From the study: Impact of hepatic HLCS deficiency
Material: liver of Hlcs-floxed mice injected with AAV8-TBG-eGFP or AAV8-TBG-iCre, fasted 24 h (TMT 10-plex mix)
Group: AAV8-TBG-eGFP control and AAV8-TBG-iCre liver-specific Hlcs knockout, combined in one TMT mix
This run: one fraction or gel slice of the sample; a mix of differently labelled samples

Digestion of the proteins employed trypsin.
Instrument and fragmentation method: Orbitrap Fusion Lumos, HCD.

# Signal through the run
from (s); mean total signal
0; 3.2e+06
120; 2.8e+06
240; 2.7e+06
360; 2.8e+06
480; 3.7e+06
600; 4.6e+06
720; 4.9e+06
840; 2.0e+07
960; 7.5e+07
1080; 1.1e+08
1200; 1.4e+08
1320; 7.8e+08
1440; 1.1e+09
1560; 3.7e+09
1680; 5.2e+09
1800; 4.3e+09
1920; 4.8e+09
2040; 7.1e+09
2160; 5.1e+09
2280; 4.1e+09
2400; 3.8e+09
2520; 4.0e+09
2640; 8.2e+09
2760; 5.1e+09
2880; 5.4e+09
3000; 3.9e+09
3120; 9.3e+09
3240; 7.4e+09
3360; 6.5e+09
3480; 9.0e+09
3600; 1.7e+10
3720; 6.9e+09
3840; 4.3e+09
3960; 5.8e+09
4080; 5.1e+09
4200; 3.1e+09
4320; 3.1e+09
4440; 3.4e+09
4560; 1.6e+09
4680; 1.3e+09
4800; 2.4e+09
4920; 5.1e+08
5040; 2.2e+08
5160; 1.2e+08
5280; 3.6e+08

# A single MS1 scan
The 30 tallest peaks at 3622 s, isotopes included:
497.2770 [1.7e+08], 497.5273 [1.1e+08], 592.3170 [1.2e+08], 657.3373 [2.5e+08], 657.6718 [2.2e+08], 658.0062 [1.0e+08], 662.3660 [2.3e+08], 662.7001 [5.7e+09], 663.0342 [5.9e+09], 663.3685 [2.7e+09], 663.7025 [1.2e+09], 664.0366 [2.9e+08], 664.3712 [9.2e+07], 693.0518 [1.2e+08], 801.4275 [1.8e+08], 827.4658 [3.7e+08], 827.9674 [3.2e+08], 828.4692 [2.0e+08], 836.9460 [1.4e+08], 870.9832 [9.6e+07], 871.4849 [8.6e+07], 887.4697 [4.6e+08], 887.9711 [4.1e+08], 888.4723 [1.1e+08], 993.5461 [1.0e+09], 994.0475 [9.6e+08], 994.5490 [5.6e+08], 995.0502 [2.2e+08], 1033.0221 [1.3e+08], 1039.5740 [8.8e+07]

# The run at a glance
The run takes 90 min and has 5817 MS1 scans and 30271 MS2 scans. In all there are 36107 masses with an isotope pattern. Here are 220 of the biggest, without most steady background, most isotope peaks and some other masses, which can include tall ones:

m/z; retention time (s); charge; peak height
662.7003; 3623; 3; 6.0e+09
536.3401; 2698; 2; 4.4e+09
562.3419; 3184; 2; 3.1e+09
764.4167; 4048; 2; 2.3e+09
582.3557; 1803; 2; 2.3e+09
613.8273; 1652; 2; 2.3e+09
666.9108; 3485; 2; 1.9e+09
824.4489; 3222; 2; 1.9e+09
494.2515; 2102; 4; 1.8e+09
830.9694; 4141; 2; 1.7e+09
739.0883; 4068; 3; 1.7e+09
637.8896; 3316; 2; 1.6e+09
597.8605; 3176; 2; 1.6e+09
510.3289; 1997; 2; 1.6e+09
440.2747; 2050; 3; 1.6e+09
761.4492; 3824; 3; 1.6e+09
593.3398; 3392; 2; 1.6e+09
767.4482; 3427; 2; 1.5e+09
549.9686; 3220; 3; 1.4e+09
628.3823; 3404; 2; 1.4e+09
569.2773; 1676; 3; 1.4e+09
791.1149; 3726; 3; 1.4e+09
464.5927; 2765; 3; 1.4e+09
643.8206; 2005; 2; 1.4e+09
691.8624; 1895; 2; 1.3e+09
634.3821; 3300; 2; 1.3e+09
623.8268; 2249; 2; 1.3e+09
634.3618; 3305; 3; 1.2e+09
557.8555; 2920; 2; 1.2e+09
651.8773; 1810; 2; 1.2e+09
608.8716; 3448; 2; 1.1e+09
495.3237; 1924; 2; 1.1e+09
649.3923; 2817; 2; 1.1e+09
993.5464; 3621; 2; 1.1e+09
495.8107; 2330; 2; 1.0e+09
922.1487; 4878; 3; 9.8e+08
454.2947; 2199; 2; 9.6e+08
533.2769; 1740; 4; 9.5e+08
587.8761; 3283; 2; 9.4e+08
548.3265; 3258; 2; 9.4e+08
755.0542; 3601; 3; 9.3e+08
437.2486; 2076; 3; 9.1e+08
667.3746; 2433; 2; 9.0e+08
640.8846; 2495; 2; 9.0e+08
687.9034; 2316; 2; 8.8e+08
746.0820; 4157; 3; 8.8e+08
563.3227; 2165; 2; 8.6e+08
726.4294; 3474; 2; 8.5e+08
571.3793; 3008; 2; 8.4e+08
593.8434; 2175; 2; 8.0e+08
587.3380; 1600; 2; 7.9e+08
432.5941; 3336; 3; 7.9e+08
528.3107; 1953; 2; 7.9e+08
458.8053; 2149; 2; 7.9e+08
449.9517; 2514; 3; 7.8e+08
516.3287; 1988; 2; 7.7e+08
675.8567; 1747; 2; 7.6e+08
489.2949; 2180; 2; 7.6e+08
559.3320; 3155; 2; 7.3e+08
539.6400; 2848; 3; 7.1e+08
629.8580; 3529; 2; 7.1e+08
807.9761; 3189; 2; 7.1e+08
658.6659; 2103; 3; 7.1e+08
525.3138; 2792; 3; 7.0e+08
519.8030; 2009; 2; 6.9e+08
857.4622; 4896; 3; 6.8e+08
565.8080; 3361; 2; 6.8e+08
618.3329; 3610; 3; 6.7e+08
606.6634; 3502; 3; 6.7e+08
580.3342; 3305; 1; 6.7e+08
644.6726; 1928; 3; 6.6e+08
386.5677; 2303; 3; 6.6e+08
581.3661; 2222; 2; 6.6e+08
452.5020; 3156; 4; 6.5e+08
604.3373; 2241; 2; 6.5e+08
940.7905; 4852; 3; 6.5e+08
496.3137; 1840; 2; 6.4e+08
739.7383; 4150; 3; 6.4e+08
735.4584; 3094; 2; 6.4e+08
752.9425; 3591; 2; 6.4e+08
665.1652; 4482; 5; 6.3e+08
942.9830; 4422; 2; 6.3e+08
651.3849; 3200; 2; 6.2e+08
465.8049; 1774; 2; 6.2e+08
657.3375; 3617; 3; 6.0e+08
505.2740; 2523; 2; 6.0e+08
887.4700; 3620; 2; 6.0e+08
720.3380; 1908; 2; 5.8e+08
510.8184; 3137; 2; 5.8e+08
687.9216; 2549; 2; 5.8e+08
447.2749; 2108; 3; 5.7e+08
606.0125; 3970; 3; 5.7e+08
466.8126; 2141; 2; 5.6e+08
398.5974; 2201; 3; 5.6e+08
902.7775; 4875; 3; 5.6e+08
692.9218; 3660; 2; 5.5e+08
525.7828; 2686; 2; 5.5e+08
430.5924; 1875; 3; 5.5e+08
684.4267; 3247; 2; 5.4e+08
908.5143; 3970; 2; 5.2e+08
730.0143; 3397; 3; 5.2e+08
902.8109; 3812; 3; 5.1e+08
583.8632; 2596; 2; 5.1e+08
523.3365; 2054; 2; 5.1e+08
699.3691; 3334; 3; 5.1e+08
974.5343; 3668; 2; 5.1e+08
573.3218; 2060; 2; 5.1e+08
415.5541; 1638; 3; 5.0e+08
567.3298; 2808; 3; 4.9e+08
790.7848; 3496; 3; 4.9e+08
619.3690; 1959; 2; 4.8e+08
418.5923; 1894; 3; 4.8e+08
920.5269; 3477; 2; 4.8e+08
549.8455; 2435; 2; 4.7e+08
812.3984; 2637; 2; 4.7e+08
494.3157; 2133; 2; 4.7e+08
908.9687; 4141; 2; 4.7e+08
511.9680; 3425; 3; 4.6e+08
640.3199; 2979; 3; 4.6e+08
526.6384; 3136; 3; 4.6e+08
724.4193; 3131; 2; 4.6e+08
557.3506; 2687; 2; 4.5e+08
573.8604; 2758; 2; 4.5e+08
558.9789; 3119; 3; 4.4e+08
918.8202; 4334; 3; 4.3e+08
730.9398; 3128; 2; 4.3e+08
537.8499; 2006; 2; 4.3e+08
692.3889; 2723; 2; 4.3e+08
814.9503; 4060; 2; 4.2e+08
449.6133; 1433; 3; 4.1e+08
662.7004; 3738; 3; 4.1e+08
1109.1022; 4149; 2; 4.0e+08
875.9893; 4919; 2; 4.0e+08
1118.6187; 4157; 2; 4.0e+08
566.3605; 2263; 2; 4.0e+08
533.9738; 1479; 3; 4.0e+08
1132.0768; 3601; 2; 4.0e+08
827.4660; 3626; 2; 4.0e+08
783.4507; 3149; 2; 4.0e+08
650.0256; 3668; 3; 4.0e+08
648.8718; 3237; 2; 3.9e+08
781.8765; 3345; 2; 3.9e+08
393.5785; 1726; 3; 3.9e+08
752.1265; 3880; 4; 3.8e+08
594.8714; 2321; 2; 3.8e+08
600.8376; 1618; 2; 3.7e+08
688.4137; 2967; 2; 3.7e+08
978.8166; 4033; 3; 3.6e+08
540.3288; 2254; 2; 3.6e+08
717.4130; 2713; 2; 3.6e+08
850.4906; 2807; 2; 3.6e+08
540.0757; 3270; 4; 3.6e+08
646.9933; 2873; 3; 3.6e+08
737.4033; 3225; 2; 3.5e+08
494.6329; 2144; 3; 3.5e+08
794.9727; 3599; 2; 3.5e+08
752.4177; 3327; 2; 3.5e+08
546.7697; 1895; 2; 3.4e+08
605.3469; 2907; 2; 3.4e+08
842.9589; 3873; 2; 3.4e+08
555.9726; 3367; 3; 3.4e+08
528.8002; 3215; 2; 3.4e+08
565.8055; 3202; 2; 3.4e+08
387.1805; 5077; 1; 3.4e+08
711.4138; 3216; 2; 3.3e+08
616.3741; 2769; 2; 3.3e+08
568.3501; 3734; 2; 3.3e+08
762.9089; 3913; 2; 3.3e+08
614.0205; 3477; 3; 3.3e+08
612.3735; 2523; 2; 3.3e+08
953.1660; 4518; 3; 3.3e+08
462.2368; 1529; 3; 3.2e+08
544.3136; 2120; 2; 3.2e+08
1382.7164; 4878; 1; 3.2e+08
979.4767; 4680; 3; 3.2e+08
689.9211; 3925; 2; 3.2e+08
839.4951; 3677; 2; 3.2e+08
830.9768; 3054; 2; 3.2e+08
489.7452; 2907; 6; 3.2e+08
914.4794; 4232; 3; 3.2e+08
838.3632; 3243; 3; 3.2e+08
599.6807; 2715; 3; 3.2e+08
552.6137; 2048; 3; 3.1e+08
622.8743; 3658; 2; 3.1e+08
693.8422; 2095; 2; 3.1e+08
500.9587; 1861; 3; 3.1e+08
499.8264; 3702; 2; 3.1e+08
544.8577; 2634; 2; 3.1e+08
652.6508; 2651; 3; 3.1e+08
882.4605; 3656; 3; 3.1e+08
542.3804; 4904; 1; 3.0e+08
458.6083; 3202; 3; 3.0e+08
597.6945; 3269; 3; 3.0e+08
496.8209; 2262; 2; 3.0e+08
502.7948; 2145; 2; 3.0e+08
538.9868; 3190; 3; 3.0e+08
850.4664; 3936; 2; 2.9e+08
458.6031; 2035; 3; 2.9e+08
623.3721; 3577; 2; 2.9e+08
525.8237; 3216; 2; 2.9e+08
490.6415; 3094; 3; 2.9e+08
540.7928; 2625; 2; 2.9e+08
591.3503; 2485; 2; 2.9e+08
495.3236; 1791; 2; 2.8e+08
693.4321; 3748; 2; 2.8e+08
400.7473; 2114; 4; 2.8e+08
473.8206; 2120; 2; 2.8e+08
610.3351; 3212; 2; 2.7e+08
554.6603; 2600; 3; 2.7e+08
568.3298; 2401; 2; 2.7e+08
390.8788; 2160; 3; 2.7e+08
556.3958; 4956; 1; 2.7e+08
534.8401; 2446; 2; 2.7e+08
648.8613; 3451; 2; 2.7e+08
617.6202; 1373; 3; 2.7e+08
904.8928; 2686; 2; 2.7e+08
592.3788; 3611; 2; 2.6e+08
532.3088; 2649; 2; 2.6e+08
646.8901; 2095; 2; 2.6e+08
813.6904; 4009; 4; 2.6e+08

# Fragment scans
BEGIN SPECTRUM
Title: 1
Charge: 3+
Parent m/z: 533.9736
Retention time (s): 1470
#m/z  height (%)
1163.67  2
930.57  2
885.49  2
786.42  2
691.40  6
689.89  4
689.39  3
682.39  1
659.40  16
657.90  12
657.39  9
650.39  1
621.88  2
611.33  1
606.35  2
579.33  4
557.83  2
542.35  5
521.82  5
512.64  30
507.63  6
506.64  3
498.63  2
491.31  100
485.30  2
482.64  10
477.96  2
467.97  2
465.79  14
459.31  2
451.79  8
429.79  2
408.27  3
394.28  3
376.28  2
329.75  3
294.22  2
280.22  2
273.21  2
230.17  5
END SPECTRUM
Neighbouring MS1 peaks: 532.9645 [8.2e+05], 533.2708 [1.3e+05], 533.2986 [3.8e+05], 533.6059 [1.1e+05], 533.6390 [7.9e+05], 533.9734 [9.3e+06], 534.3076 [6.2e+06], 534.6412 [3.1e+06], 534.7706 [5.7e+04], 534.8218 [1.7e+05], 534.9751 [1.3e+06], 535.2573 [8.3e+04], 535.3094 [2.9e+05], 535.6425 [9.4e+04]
Assignments: 230.17 [intact tag] | 294.22 [b1^2] | 376.28 [y1] | 408.27 [b3^2] | 459.31 [y2-CH4SO] | 465.79 [b4^2] | 512.64 [p-CH4SO^3] | 606.35 [y3-CH4SO] | 930.57 [b4]
Proposed sequence: (+229.16)-K(+229.16)VEDM(+15.99)M(+15.99)K(+229.16) (good, 90%)

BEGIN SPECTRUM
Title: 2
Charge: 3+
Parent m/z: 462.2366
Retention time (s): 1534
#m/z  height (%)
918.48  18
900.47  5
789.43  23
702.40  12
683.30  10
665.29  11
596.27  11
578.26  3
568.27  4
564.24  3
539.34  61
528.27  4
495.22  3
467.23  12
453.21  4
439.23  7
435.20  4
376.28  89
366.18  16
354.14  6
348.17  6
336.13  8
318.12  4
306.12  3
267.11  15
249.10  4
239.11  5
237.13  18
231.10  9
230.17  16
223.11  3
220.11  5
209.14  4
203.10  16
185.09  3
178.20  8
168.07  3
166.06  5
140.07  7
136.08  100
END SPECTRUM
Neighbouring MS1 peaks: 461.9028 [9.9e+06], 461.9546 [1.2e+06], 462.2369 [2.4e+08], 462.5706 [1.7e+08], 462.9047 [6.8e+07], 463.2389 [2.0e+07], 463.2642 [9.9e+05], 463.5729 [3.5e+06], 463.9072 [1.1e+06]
Assignments: 136.08 [imm(Y)] | 203.10 [a2] | 209.14 [internal VH-CO] | 230.17 [intact tag] | 231.10 [b2] | 237.13 [internal VH] | 239.11 [internal HE-CO] | 249.10 [internal HE-H2O] | 267.11 [internal HE] | 336.13 [internal HES-H2O] | 348.17 [internal EVH-H2O] | 354.14 [internal HES] | 366.18 [internal EVH] | 376.28 [y1] | 439.23 [a4] | 453.21 [internal VHES] | 467.23 [b4] | 495.22 [internal EVHE] | 528.27 [y6^2] | 539.34 [y2] | 568.27 [a5] | 578.26 [b5-H2O] | 596.27 [b5] | 665.29 [b6-H2O] | 683.30 [b6] | 702.40 [y3] | 789.43 [y4] | 900.47 [y5-H2O] | 918.48 [y5]
Proposed sequence: TEVHESYYK(+229.16) (firm, 99%)

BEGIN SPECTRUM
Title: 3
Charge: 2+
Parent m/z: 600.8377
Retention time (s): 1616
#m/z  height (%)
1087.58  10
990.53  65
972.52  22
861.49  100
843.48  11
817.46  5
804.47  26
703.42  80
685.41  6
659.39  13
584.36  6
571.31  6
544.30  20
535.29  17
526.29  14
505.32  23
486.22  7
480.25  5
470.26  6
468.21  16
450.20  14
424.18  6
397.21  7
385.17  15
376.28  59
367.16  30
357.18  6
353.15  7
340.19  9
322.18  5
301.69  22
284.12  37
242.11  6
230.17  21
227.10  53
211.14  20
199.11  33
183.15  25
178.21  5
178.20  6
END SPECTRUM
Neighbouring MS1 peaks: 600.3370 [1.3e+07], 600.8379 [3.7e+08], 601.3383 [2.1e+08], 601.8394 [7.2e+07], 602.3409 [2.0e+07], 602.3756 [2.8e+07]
Assignments: 183.15 [a2] | 199.11 [internal TP] | 211.14 [b2] | 227.10 [internal PE] | 230.17 [intact tag] | 284.12 [internal PEG] | 322.18 [b3-H2O] | 340.19 [b3] | 357.18 [internal GTTP] | 376.28 [y1] | 385.17 [internal PEGT] | 397.21 [b4] | 480.25 [b5-H2O] | 486.22 [internal PEGTT] | 505.32 [y2] | 535.29 [y8-H2O^2] | 544.30 [y8^2] | 584.36 [y3-H2O] | 685.41 [y4-H2O] | 703.42 [y4] | 804.47 [y5] | 843.48 [y6-H2O] | 861.49 [y6] | 972.52 [y7-H2O] | 990.53 [y7] | 1087.58 [y8]
Proposed sequence: LPEGTTPEK(+229.16) (firm, 99%)

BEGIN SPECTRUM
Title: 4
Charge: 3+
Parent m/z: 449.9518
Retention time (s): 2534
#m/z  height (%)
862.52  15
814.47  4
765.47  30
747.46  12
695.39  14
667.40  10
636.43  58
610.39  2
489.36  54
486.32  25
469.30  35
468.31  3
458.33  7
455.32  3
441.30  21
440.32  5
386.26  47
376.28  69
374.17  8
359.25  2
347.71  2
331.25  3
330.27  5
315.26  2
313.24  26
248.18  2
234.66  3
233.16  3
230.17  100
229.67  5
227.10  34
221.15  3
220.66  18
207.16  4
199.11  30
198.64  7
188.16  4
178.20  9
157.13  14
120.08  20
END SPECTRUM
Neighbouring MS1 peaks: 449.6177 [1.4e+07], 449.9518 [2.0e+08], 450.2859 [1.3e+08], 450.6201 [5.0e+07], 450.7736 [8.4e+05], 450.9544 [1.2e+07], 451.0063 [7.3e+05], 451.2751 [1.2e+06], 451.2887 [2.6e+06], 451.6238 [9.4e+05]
Assignments: 120.08 [imm(F)] | 199.11 [internal PE-CO] | 227.10 [internal PE] | 230.17 [intact tag] | 234.66 [b2-H2O^2] | 347.71 [b4-H2O^2] | 359.25 [y1-NH3] | 374.17 [internal PEF] | 376.28 [y1] | 455.32 [internal K(+229.16)P] | 458.33 [a2] | 468.31 [b2-H2O] | 469.30 [b2-NH3] | 486.32 [b2] | 489.36 [y2] | 610.39 [y6^2] | 636.43 [y3] | 695.39 [b4-NH3] | 747.46 [y4-H2O] | 765.47 [y4] | 862.52 [y5]
Proposed sequence: QK(+229.16)PEFLK(+229.16) (firm, 99%)

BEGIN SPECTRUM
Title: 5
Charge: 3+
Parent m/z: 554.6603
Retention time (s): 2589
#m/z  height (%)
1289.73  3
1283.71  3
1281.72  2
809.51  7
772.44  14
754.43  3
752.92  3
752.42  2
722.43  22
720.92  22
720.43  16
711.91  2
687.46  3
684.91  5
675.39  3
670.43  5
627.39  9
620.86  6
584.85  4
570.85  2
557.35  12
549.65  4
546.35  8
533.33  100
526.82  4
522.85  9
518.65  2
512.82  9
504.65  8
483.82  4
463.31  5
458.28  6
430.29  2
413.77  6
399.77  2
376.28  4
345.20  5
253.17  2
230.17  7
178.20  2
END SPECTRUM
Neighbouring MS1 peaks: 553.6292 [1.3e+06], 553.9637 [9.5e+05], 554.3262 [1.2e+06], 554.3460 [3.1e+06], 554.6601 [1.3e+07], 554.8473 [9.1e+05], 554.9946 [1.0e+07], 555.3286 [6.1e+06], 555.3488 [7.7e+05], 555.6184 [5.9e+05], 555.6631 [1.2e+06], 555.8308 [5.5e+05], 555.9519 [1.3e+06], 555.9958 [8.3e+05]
Assignments: 230.17 [intact tag] | 345.20 [b1] | 376.28 [y1] | 413.77 [b5^2] | 430.29 [a2] | 458.28 [b2] | 463.31 [y2] | 526.82 [b7^2] | 533.33 [p-CH4SO^3] | 546.35 [y3-CH4SO] | 557.35 [b3] | 670.43 [b4] | 675.39 [y4-CH4SO] | 772.44 [y5-CH4SO] | 809.51 [b5-NH3]
Proposed sequence: (+229.16)-DIVLRPEM(+15.99)SK(+229.16) (firm, 99%)

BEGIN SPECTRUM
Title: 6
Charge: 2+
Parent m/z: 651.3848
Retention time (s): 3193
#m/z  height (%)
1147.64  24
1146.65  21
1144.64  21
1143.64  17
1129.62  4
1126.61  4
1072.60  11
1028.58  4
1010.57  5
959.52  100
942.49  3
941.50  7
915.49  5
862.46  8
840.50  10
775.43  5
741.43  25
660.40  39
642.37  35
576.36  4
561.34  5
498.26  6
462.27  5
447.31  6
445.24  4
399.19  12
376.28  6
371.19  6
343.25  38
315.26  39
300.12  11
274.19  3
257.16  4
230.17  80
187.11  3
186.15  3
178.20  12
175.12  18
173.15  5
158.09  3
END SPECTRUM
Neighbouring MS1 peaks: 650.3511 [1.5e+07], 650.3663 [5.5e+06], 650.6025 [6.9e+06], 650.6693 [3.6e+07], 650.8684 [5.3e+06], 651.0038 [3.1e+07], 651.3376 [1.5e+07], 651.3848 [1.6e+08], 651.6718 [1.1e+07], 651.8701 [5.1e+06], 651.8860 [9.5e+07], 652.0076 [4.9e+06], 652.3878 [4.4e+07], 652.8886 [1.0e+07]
Assignments: 158.09 [y1-NH3] | 175.12 [y1] | 187.11 [internal SV] | 230.17 [intact tag] | 257.16 [y2-NH3] | 274.19 [y2] | 300.12 [internal PSD] | 315.26 [a1] | 343.25 [b1] | 399.19 [internal PSDV] | 445.24 [y4-NH3] | 462.27 [y4] | 498.26 [internal PSDVV] | 561.34 [y5] | 642.37 [b4] | 660.40 [y6] | 741.43 [b5] | 775.43 [y7] | 840.50 [b6] | 862.46 [y8] | 941.50 [y9-H2O] | 942.49 [y9-NH3] | 959.52 [y9] | 1010.57 [b8-H2O] | 1028.58 [b8]
Proposed sequence: (+229.16)-LPSDVVTSVR (firm, 99%)

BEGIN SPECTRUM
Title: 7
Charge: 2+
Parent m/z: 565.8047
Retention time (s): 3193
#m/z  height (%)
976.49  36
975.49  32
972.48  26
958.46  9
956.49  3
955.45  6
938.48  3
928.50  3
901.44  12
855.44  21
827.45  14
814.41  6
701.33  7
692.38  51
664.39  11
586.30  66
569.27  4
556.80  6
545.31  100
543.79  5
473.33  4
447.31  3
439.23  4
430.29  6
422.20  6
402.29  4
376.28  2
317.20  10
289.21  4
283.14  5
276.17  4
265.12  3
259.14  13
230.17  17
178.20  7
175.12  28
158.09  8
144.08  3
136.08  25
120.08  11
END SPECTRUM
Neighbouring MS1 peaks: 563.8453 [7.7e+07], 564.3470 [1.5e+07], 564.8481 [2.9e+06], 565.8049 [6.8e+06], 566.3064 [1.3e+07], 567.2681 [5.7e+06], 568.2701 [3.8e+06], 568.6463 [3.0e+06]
Assignments: 120.08 [imm(F)] | 136.08 [imm(Y)] | 158.09 [y1-NH3] | 175.12 [y1] | 230.17 [intact tag] | 259.14 [y2-NH3] | 265.12 [internal YT] | 276.17 [y2] | 289.21 [a1] | 317.20 [b1] | 402.29 [a2] | 422.20 [y3-NH3] | 430.29 [b2] | 439.23 [y3] | 545.31 [b3] | 556.80 [p-H2O^2] | 569.27 [y4-NH3] | 586.30 [y4] | 664.39 [a4] | 692.38 [b4] | 701.33 [y5] | 814.41 [y6] | 827.45 [a5] | 855.44 [b5] | 928.50 [a6] | 938.48 [b6-H2O] | 956.49 [b6]
Proposed sequence: (+229.16)-SLDFYTR (firm, 99%)

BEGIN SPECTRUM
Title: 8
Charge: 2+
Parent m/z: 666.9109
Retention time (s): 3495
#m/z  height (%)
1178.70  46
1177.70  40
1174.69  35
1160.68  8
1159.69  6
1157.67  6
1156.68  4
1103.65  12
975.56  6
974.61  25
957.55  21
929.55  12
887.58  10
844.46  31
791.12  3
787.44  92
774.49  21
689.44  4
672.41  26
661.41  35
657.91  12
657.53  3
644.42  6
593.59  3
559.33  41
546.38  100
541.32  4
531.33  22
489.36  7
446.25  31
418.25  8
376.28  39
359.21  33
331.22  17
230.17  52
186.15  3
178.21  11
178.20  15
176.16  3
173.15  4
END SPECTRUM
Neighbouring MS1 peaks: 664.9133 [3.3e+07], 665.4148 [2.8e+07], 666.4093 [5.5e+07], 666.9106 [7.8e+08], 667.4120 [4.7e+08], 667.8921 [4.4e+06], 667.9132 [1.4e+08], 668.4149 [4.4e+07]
Assignments: 230.17 [intact tag] | 331.22 [a1] | 359.21 [b1] | 376.28 [y1] | 418.25 [a2] | 446.25 [b2] | 489.36 [y2] | 531.33 [a3] | 541.32 [b3-H2O] | 546.38 [y3] | 559.33 [b3] | 644.42 [a4] | 657.91 [p-H2O^2] | 661.41 [y4] | 672.41 [b4] | 774.49 [y5] | 787.44 [b5] | 844.46 [b6] | 887.58 [y6] | 929.55 [a7] | 957.55 [b7] | 974.61 [y7]
Proposed sequence: (+229.16)-ESLIDGIK(+229.16) (tentative, 60%) or (+229.16)-ESILDGLK(+229.16) (tentative, 40%)
These differ only by I and L, which have the same mass.

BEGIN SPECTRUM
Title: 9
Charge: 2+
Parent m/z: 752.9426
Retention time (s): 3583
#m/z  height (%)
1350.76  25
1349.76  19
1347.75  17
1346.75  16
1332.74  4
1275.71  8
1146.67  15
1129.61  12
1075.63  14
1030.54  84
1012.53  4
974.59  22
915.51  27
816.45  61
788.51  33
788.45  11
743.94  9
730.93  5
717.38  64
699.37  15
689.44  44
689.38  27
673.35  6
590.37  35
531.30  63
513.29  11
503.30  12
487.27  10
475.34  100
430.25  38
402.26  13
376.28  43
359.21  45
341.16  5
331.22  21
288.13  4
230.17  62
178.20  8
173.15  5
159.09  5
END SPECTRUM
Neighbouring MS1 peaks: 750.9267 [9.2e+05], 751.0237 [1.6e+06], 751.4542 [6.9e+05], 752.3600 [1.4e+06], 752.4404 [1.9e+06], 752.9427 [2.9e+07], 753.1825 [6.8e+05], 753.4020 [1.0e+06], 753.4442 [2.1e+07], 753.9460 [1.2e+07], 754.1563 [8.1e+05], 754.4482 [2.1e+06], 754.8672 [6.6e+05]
Assignments: 159.09 [imm(W)] | 230.17 [intact tag] | 288.13 [internal TW] | 331.22 [a1] | 359.21 [b1] | 376.28 [y1] | 402.26 [a2] | 430.25 [b2] | 475.34 [y2] | 503.30 [a3] | 513.29 [b3-H2O] | 531.30 [b3] | 590.37 [y3] | 689.38 [a4] | 689.44 [y4] | 699.37 [b4-H2O] | 717.38 [b4] | 743.94 [p-H2O^2] | 788.45 [a5] | 788.51 [y5] | 816.45 [b5] | 915.51 [b6] | 974.59 [y6] | 1012.53 [b7-H2O] | 1030.54 [b7] | 1075.63 [y7] | 1129.61 [b8] | 1146.67 [y8]
Proposed sequence: (+229.16)-EATWVVDVK(+229.16) (firm, 99%)

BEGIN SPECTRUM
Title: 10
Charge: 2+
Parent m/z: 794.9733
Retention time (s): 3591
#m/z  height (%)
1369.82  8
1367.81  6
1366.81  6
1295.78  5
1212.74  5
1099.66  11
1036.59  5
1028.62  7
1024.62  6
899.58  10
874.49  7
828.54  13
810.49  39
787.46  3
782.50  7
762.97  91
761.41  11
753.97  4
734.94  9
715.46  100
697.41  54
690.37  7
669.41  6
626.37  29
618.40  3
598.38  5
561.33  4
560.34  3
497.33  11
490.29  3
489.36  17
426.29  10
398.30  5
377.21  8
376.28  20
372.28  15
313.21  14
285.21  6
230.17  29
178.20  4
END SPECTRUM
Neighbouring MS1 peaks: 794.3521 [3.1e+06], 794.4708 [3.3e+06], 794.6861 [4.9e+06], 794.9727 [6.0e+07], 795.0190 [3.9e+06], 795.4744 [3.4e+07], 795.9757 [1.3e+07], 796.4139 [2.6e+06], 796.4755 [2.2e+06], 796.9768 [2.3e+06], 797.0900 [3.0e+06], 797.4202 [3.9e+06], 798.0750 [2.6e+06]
Assignments: 230.17 [intact tag] | 376.28 [y1] | 377.21 [b1] | 426.29 [b2-CH4SO] | 489.36 [y2] | 490.29 [b2] | 497.33 [b3-CH4SO] | 561.33 [b3] | 618.40 [y3] | 626.37 [b4-CH4SO] | 690.37 [b4] | 697.41 [b5-CH4SO] | 715.46 [y4] | 761.41 [b5] | 762.97 [p-CH4SO^2] | 810.49 [b6-CH4SO] | 828.54 [y5] | 874.49 [b6] | 899.58 [y6] | 1028.62 [y7] | 1036.59 [b8-CH4SO] | 1099.66 [y8] | 1212.74 [y9]
Proposed sequence: (+229.16)-M(+15.99)IAEAIPELK(+229.16) (firm, 99%)

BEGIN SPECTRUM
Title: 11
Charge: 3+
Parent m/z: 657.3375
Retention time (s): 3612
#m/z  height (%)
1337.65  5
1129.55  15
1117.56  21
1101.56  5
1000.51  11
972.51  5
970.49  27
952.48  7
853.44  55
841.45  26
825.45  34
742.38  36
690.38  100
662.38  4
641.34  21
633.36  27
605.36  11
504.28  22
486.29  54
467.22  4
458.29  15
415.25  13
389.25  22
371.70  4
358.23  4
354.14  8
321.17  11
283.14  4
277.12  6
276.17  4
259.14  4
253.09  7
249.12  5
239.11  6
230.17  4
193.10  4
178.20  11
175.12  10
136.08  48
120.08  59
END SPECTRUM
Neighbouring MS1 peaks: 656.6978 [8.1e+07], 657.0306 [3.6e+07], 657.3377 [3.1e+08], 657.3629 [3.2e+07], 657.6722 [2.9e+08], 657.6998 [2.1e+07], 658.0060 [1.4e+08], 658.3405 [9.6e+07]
Assignments: 120.08 [imm(F)] | 136.08 [imm(Y)] | 175.12 [y1] | 230.17 [intact tag] | 239.11 [internal TH] | 249.12 [internal FE-CO] | 253.09 [internal HD] | 259.14 [y2-NH3] | 276.17 [y2] | 277.12 [internal FE] | 321.17 [y5^2] | 354.14 [internal THD] | 358.23 [b2] | 371.70 [y6^2] | 389.25 [y3] | 415.25 [b3] | 458.29 [a4] | 467.22 [internal EVTH] | 486.29 [b4] | 504.28 [y4] | 605.36 [a5] | 633.36 [b5] | 641.34 [y5] | 662.38 [a6] | 690.38 [b6] | 742.38 [y6] | 825.45 [a7] | 841.45 [y7] | 853.44 [b7] | 952.48 [y8-H2O] | 970.49 [y8] | 972.51 [a8] | 1000.51 [b8] | 1101.56 [a9] | 1117.56 [y9] | 1129.55 [b9] | 1337.65 [y11]
Proposed sequence: (+229.16)-GAGAFGYFEVTHDITR (firm, 99%)

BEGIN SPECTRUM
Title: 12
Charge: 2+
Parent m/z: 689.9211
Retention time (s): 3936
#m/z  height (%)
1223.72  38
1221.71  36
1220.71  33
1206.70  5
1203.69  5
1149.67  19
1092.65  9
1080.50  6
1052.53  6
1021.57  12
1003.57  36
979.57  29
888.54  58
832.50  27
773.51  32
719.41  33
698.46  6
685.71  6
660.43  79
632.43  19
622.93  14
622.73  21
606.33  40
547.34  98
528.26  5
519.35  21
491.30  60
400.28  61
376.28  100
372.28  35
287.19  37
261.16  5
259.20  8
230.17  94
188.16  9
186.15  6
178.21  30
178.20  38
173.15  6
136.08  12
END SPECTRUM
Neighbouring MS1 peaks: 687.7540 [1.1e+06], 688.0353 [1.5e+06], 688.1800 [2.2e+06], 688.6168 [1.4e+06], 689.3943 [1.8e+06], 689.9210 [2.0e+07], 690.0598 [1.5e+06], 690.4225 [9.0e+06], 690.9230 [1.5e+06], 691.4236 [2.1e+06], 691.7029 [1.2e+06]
Assignments: 230.17 [intact tag] | 259.20 [a1] | 261.16 [internal LF] | 287.19 [b1] | 372.28 [a2] | 376.28 [y1] | 400.28 [b2] | 491.30 [y2] | 519.35 [a3] | 547.34 [b3] | 606.33 [y3] | 632.43 [a4] | 660.43 [b4] | 719.41 [y4] | 773.51 [b5] | 832.50 [y5] | 888.54 [b6] | 979.57 [y6] | 1003.57 [b7] | 1092.65 [y7]
Proposed sequence: (+229.16)-GLFIIDDK(+229.16) (firm, 99%)

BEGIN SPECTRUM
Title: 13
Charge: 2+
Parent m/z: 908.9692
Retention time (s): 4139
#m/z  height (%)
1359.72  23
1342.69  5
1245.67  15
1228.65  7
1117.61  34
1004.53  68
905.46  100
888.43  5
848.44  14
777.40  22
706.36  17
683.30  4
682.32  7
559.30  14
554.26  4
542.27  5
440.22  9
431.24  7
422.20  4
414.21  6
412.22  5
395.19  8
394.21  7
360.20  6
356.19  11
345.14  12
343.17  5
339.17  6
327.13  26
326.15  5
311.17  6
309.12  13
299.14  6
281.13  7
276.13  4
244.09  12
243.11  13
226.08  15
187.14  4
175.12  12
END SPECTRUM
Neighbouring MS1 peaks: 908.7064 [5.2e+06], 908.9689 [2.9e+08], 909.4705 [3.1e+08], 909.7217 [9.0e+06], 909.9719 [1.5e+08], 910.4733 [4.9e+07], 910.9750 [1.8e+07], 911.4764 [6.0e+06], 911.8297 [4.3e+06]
Assignments: 175.12 [y1] | 226.08 [b2-H2O] | 243.11 [internal NQ] | 244.09 [b2] | 276.13 [internal AFG] | 327.13 [b3-H2O] | 343.17 [y3-NH3] | 345.14 [b3] | 356.19 [internal LNQ] | 360.20 [y3] | 414.21 [y4-NH3] | 431.24 [y4] | 440.22 [b4-H2O] | 542.27 [y6-NH3] | 554.26 [b5-H2O] | 559.30 [y6] | 682.32 [b6-H2O] | 683.30 [b6-NH3] | 706.36 [y7] | 777.40 [y8] | 848.44 [y9] | 888.43 [y10-NH3] | 905.46 [y10] | 1004.53 [y11] | 1117.61 [y12] | 1228.65 [y13-NH3] | 1245.67 [y13] | 1342.69 [y14-NH3] | 1359.72 [y14]
Proposed sequence: ENTLNQLVGAAFGAAGQR (firm, 99%)

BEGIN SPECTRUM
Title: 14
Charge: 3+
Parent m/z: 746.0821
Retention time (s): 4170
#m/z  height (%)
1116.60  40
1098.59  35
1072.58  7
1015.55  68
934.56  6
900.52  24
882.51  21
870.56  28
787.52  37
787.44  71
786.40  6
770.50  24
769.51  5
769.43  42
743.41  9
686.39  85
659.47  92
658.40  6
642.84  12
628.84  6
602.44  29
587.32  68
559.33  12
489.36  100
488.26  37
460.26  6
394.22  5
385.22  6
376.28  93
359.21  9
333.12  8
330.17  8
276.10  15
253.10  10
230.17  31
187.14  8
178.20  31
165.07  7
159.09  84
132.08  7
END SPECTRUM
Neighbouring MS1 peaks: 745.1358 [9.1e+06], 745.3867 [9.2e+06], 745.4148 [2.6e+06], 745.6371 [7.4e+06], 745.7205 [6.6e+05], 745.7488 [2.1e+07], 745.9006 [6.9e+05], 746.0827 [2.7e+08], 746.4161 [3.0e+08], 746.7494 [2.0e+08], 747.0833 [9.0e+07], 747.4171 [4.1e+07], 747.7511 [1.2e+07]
Assignments: 159.09 [imm(W)] | 230.17 [intact tag] | 276.10 [internal M(+15.99)Q] | 330.17 [internal TID] | 333.12 [internal M(+15.99)QG] | 359.21 [b1] | 376.28 [y1] | 460.26 [a2] | 488.26 [b2] | 489.36 [y2] | 559.33 [a3] | 587.32 [b3] | 602.44 [y3] | 658.40 [a4] | 659.47 [y4] | 686.39 [b4] | 769.43 [b5-H2O] | 770.50 [y5-NH3] | 787.44 [b5] | 787.52 [y5] | 870.56 [y6-CH4SO] | 882.51 [b6-H2O] | 900.52 [b6] | 934.56 [y6] | 1015.55 [b7] | 1098.59 [b8-H2O] | 1116.60 [b8]
Proposed sequence: (+229.16)-EEVVTIDTWM(+15.99)QGLLK(+229.16) (firm, 98%)

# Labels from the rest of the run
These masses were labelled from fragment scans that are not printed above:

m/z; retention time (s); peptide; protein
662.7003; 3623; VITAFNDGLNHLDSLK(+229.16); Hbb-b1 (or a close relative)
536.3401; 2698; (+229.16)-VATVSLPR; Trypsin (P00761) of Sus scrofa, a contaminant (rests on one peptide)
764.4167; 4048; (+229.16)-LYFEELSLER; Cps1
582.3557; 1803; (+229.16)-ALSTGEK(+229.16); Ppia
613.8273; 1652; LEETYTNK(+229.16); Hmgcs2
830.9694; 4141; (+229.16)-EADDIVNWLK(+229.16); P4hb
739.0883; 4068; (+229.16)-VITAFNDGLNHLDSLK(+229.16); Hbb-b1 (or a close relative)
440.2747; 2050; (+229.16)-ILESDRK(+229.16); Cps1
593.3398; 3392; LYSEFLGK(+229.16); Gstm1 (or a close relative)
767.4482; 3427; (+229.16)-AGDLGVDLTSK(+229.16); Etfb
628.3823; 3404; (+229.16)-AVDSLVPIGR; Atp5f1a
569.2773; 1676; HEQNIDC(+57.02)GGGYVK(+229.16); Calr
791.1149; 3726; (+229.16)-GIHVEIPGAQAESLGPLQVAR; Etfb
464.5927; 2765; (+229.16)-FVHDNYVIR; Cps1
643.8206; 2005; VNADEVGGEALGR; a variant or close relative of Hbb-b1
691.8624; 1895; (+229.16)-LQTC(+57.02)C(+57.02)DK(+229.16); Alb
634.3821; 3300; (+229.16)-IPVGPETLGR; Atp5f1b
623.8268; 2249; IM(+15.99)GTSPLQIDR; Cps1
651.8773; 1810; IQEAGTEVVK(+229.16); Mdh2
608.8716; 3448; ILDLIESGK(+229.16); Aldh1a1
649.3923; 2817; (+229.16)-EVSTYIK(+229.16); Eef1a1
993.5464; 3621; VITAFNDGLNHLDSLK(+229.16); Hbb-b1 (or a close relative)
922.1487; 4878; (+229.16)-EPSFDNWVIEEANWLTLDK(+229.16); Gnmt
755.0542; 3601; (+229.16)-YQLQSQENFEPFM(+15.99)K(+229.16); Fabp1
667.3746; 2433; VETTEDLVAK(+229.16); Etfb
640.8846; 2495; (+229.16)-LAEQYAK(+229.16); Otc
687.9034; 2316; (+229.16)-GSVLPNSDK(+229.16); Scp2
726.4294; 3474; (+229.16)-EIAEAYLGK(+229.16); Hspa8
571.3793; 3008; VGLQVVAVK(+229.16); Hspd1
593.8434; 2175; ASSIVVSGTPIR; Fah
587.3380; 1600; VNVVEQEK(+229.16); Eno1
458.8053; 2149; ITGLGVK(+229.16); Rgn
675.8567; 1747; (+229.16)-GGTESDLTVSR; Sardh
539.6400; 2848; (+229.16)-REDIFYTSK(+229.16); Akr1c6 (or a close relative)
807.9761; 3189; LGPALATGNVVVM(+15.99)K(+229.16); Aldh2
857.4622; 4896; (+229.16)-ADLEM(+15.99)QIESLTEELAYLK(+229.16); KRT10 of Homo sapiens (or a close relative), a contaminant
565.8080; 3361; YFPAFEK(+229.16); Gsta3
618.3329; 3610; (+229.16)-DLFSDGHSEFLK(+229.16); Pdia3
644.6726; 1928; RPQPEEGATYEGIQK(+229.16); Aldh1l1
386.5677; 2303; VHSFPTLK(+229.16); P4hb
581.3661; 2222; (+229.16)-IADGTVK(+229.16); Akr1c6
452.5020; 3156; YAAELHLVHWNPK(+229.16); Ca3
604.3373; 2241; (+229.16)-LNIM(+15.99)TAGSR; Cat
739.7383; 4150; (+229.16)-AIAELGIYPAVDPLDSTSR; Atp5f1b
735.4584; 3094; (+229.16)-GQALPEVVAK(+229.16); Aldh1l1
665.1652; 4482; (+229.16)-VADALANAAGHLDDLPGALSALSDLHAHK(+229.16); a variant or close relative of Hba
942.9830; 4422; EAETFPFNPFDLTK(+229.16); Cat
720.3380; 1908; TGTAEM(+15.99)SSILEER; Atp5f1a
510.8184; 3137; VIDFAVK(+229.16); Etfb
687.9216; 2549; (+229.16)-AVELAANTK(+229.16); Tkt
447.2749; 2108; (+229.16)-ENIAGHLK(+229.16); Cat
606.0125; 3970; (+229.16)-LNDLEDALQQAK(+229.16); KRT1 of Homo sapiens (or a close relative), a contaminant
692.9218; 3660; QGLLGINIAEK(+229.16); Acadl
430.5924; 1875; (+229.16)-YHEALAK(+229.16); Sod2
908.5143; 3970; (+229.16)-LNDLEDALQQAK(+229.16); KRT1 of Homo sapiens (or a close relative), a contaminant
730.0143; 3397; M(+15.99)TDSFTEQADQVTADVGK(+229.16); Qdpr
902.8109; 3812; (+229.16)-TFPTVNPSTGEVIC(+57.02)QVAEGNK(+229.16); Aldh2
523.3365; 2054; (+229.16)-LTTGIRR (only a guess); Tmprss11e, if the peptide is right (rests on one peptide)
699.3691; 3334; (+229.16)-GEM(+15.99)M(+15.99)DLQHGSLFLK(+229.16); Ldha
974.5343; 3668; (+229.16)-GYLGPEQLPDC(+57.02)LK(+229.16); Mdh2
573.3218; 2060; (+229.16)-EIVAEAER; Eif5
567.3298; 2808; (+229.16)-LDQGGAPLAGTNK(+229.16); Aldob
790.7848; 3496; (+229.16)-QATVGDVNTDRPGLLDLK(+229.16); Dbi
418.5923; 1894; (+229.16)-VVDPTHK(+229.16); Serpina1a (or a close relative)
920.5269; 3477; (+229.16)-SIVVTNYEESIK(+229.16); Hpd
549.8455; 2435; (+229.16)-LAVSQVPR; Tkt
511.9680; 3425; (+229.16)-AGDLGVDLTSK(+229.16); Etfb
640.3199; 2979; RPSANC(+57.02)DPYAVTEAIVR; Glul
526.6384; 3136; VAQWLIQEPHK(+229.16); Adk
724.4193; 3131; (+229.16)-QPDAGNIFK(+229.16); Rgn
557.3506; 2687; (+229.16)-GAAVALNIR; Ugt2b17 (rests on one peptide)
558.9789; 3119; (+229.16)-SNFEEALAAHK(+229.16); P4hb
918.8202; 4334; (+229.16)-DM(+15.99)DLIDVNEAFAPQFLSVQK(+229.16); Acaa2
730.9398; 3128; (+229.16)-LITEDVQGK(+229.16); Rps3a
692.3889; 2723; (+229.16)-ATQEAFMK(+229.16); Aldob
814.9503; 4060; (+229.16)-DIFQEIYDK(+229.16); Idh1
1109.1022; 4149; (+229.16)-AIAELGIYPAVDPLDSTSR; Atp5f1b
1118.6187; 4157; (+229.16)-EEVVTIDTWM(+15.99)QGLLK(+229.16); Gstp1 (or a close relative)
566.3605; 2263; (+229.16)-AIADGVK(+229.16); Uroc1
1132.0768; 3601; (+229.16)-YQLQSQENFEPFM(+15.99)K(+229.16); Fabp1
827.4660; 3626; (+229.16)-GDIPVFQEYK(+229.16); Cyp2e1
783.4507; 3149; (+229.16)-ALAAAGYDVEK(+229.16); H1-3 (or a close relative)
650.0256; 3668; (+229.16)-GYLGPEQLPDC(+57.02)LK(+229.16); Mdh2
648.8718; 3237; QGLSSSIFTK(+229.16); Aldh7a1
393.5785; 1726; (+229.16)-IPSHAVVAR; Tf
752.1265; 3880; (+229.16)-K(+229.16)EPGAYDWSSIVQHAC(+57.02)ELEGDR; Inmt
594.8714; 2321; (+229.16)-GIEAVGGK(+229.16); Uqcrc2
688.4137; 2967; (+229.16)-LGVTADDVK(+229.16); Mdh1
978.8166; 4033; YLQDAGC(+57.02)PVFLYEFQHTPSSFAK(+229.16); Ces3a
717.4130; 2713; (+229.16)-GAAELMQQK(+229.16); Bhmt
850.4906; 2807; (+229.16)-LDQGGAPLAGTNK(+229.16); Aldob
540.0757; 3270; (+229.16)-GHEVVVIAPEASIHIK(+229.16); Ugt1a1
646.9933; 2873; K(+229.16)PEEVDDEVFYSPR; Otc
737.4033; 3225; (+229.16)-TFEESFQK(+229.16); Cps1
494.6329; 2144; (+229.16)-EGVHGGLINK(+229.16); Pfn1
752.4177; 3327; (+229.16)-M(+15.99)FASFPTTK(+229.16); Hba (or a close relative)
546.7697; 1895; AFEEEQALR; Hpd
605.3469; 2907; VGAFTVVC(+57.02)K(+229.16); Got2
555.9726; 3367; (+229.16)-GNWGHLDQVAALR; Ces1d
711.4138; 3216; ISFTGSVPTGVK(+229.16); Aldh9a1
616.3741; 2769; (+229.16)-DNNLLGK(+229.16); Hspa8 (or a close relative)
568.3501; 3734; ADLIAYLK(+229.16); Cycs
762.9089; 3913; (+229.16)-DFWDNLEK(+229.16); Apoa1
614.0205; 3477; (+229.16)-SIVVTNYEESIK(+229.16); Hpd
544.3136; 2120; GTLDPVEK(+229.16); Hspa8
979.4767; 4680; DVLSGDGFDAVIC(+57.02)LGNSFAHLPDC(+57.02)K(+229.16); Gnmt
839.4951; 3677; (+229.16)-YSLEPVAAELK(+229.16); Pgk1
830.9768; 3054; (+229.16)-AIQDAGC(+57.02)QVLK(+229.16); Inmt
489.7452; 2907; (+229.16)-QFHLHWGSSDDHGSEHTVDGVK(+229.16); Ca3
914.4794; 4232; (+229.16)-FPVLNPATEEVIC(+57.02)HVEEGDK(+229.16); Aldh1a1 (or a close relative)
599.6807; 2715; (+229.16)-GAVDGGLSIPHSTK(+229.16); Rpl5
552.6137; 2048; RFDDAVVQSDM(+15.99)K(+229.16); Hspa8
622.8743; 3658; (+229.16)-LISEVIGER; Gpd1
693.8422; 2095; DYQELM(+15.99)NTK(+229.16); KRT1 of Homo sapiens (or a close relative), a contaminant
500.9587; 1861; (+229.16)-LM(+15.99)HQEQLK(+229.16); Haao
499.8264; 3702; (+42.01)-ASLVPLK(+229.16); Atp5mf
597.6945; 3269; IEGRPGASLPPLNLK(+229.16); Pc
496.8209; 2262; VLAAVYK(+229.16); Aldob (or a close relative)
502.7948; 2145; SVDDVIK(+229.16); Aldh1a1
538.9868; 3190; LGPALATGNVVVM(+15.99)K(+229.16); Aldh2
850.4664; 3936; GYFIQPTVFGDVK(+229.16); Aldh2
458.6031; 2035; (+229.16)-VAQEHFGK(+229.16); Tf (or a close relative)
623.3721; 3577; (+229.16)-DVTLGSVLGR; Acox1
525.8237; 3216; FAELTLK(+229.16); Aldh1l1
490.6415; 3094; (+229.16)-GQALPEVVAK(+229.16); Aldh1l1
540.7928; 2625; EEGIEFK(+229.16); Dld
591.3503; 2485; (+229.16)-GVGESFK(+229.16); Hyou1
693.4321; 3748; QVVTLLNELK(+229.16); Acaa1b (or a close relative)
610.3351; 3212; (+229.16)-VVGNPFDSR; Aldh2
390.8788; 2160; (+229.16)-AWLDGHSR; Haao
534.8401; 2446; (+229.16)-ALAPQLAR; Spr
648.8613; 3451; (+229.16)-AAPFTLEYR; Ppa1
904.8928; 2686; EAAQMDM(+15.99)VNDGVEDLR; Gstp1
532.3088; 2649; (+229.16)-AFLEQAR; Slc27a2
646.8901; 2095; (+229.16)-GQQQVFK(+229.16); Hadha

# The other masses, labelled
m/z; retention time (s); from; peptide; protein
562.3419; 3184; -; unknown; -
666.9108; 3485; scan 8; (+229.16)-ESLIDGIK(+229.16) (I or L uncertain); Ahcy (or a close relative)
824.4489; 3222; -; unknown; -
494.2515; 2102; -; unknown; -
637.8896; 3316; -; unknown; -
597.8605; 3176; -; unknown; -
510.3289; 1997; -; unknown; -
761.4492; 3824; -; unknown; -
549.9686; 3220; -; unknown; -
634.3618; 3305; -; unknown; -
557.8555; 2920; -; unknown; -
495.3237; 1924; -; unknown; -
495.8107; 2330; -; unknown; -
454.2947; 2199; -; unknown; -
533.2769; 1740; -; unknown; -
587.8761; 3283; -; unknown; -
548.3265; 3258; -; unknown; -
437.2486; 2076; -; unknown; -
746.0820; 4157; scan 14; (+229.16)-EEVVTIDTWM(+15.99)QGLLK(+229.16); Gstp1 (or a close relative)
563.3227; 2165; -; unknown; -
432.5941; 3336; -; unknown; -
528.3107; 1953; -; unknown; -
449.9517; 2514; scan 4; QK(+229.16)PEFLK(+229.16); Gstm1 (or a close relative)
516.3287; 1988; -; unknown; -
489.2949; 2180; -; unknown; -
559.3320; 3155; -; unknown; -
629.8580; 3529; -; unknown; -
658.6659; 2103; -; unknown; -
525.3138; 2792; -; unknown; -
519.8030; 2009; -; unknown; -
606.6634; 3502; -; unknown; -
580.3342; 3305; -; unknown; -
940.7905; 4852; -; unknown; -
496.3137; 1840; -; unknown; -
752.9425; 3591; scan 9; (+229.16)-EATWVVDVK(+229.16); Scp2
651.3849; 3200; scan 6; (+229.16)-LPSDVVTSVR; Oat
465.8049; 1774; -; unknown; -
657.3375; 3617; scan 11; (+229.16)-GAGAFGYFEVTHDITR; Cat
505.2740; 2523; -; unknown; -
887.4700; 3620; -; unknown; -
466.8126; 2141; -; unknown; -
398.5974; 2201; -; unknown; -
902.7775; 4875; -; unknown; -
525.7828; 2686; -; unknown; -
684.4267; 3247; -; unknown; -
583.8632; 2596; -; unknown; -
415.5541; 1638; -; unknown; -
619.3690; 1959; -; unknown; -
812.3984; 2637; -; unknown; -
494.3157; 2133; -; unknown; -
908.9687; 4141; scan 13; ENTLNQLVGAAFGAAGQR; Aldh6a1
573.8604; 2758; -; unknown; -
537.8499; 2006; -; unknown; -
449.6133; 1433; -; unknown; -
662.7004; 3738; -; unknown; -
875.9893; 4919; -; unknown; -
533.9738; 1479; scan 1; (+229.16)-K(+229.16)VEDM(+15.99)M(+15.99)K(+229.16); Eef2
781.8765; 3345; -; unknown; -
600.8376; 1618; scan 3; LPEGTTPEK(+229.16); Tf
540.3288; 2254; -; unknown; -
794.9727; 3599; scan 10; (+229.16)-M(+15.99)IAEAIPELK(+229.16); Mdh2
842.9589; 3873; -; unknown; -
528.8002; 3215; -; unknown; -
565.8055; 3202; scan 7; (+229.16)-SLDFYTR; Glo1
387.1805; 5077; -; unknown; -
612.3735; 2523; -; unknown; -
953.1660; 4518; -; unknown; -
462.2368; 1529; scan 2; TEVHESYYK(+229.16); Acox1
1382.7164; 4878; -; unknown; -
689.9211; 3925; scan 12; (+229.16)-GLFIIDDK(+229.16); Prdx1 (or a close relative)
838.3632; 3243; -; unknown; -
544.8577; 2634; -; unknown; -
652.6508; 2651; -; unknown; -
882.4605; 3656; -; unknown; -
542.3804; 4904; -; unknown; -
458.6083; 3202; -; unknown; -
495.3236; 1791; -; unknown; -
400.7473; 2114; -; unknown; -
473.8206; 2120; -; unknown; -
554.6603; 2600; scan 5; (+229.16)-DIVLRPEM(+15.99)SK(+229.16); Ephx2
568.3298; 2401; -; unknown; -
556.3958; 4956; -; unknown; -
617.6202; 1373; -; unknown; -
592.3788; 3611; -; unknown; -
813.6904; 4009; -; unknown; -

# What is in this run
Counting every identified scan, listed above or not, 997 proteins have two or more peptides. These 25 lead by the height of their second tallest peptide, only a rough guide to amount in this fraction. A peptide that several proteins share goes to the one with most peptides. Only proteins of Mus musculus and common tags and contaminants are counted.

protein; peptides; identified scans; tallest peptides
Carbamoyl-phosphate synthase [ammonia], mitochondrial (Cps1, Q8C196); 51; 160; 2.3e+09 1.6e+09 1.4e+09
Hemoglobin subunit beta-1 (Hbb-b1, P02088); 14; 85; 1.7e+09 1.4e+09 8.1e+07
Electron transfer flavoprotein subunit beta (Etfb, Q9DCW4); 6; 23; 1.5e+09 1.4e+09 9.0e+08
Albumin (Alb, P07724); 25; 210; 2.0e+09 1.3e+09 2.1e+08
Glutathione S-transferase Mu 1 (Gstm1, P10649); 11; 29; 1.6e+09 7.8e+08 2.3e+08
Estradiol 17 beta-dehydrogenase 5 (Akr1c6, P70694); 11; 45; 7.1e+08 6.6e+08 1.3e+08
Protein disulfide-isomerase (P4hb, P09103); 11; 28; 1.7e+09 6.6e+08 4.4e+08
ATP synthase F(1) complex catalytic subunit beta, mitochondrial (Atp5f1b, P56480); 17; 164; 1.3e+09 6.4e+08 1.9e+08
Cytosolic 10-formyltetrahydrofolate dehydrogenase (Aldh1l1, Q8R0Y6); 22; 93; 6.6e+08 6.4e+08 2.9e+08
Sterol carrier protein 2 (Scp2, P32020); 16; 49; 8.8e+08 6.4e+08 1.6e+08
Catalase (Cat, P24270); 20; 145; 6.5e+08 6.3e+08 6.0e+08
ATP synthase F(1) complex subunit alpha, mitochondrial (Atp5f1a, Q03265); 11; 23; 1.4e+09 5.8e+08 3.8e+08
Aldehyde dehydrogenase, mitochondrial (Aldh2, P47738); 13; 39; 7.1e+08 5.1e+08 2.9e+08
Malate dehydrogenase, mitochondrial (Mdh2, P08249); 6; 32; 1.2e+09 5.1e+08 3.5e+08
Transketolase (Tkt, P40142); 11; 57; 5.8e+08 4.7e+08 2.3e+08
Regucalcin (Rgn, Q64374); 8; 28; 7.9e+08 4.6e+08 9.6e+07
Elongation factor 1-alpha 1 (Eef1a1, P10126); 4; 17; 1.1e+09 4.4e+08 1.7e+08
Fructose-bisphosphate aldolase B (Aldob, Q91Y97); 17; 55; 4.9e+08 4.3e+08 3.0e+08
Serotransferrin (Tf, Q921I1); 13; 35; 3.9e+08 3.7e+08 2.9e+08
Ornithine transcarbamylase, mitochondrial (Otc, P11725); 12; 55; 9.0e+08 3.6e+08 1.0e+08
Hemoglobin subunit alpha (Hba, P01942); 15; 61; 6.3e+08 3.5e+08 1.2e+08
4-hydroxyphenylpyruvate dioxygenase (Hpd, P49429); 10; 29; 4.8e+08 3.4e+08 2.0e+08
Heat shock cognate 71 kDa protein (Hspa8, P63017); 18; 39; 8.5e+08 3.3e+08 3.2e+08
Aldehyde dehydrogenase 1A1 (Aldh1a1, P24549); 14; 139; 1.1e+09 3.2e+08 3.0e+08
Glycine N-methyltransferase (Gnmt, Q9QXF8); 14; 83; 9.8e+08 3.2e+08 1.2e+08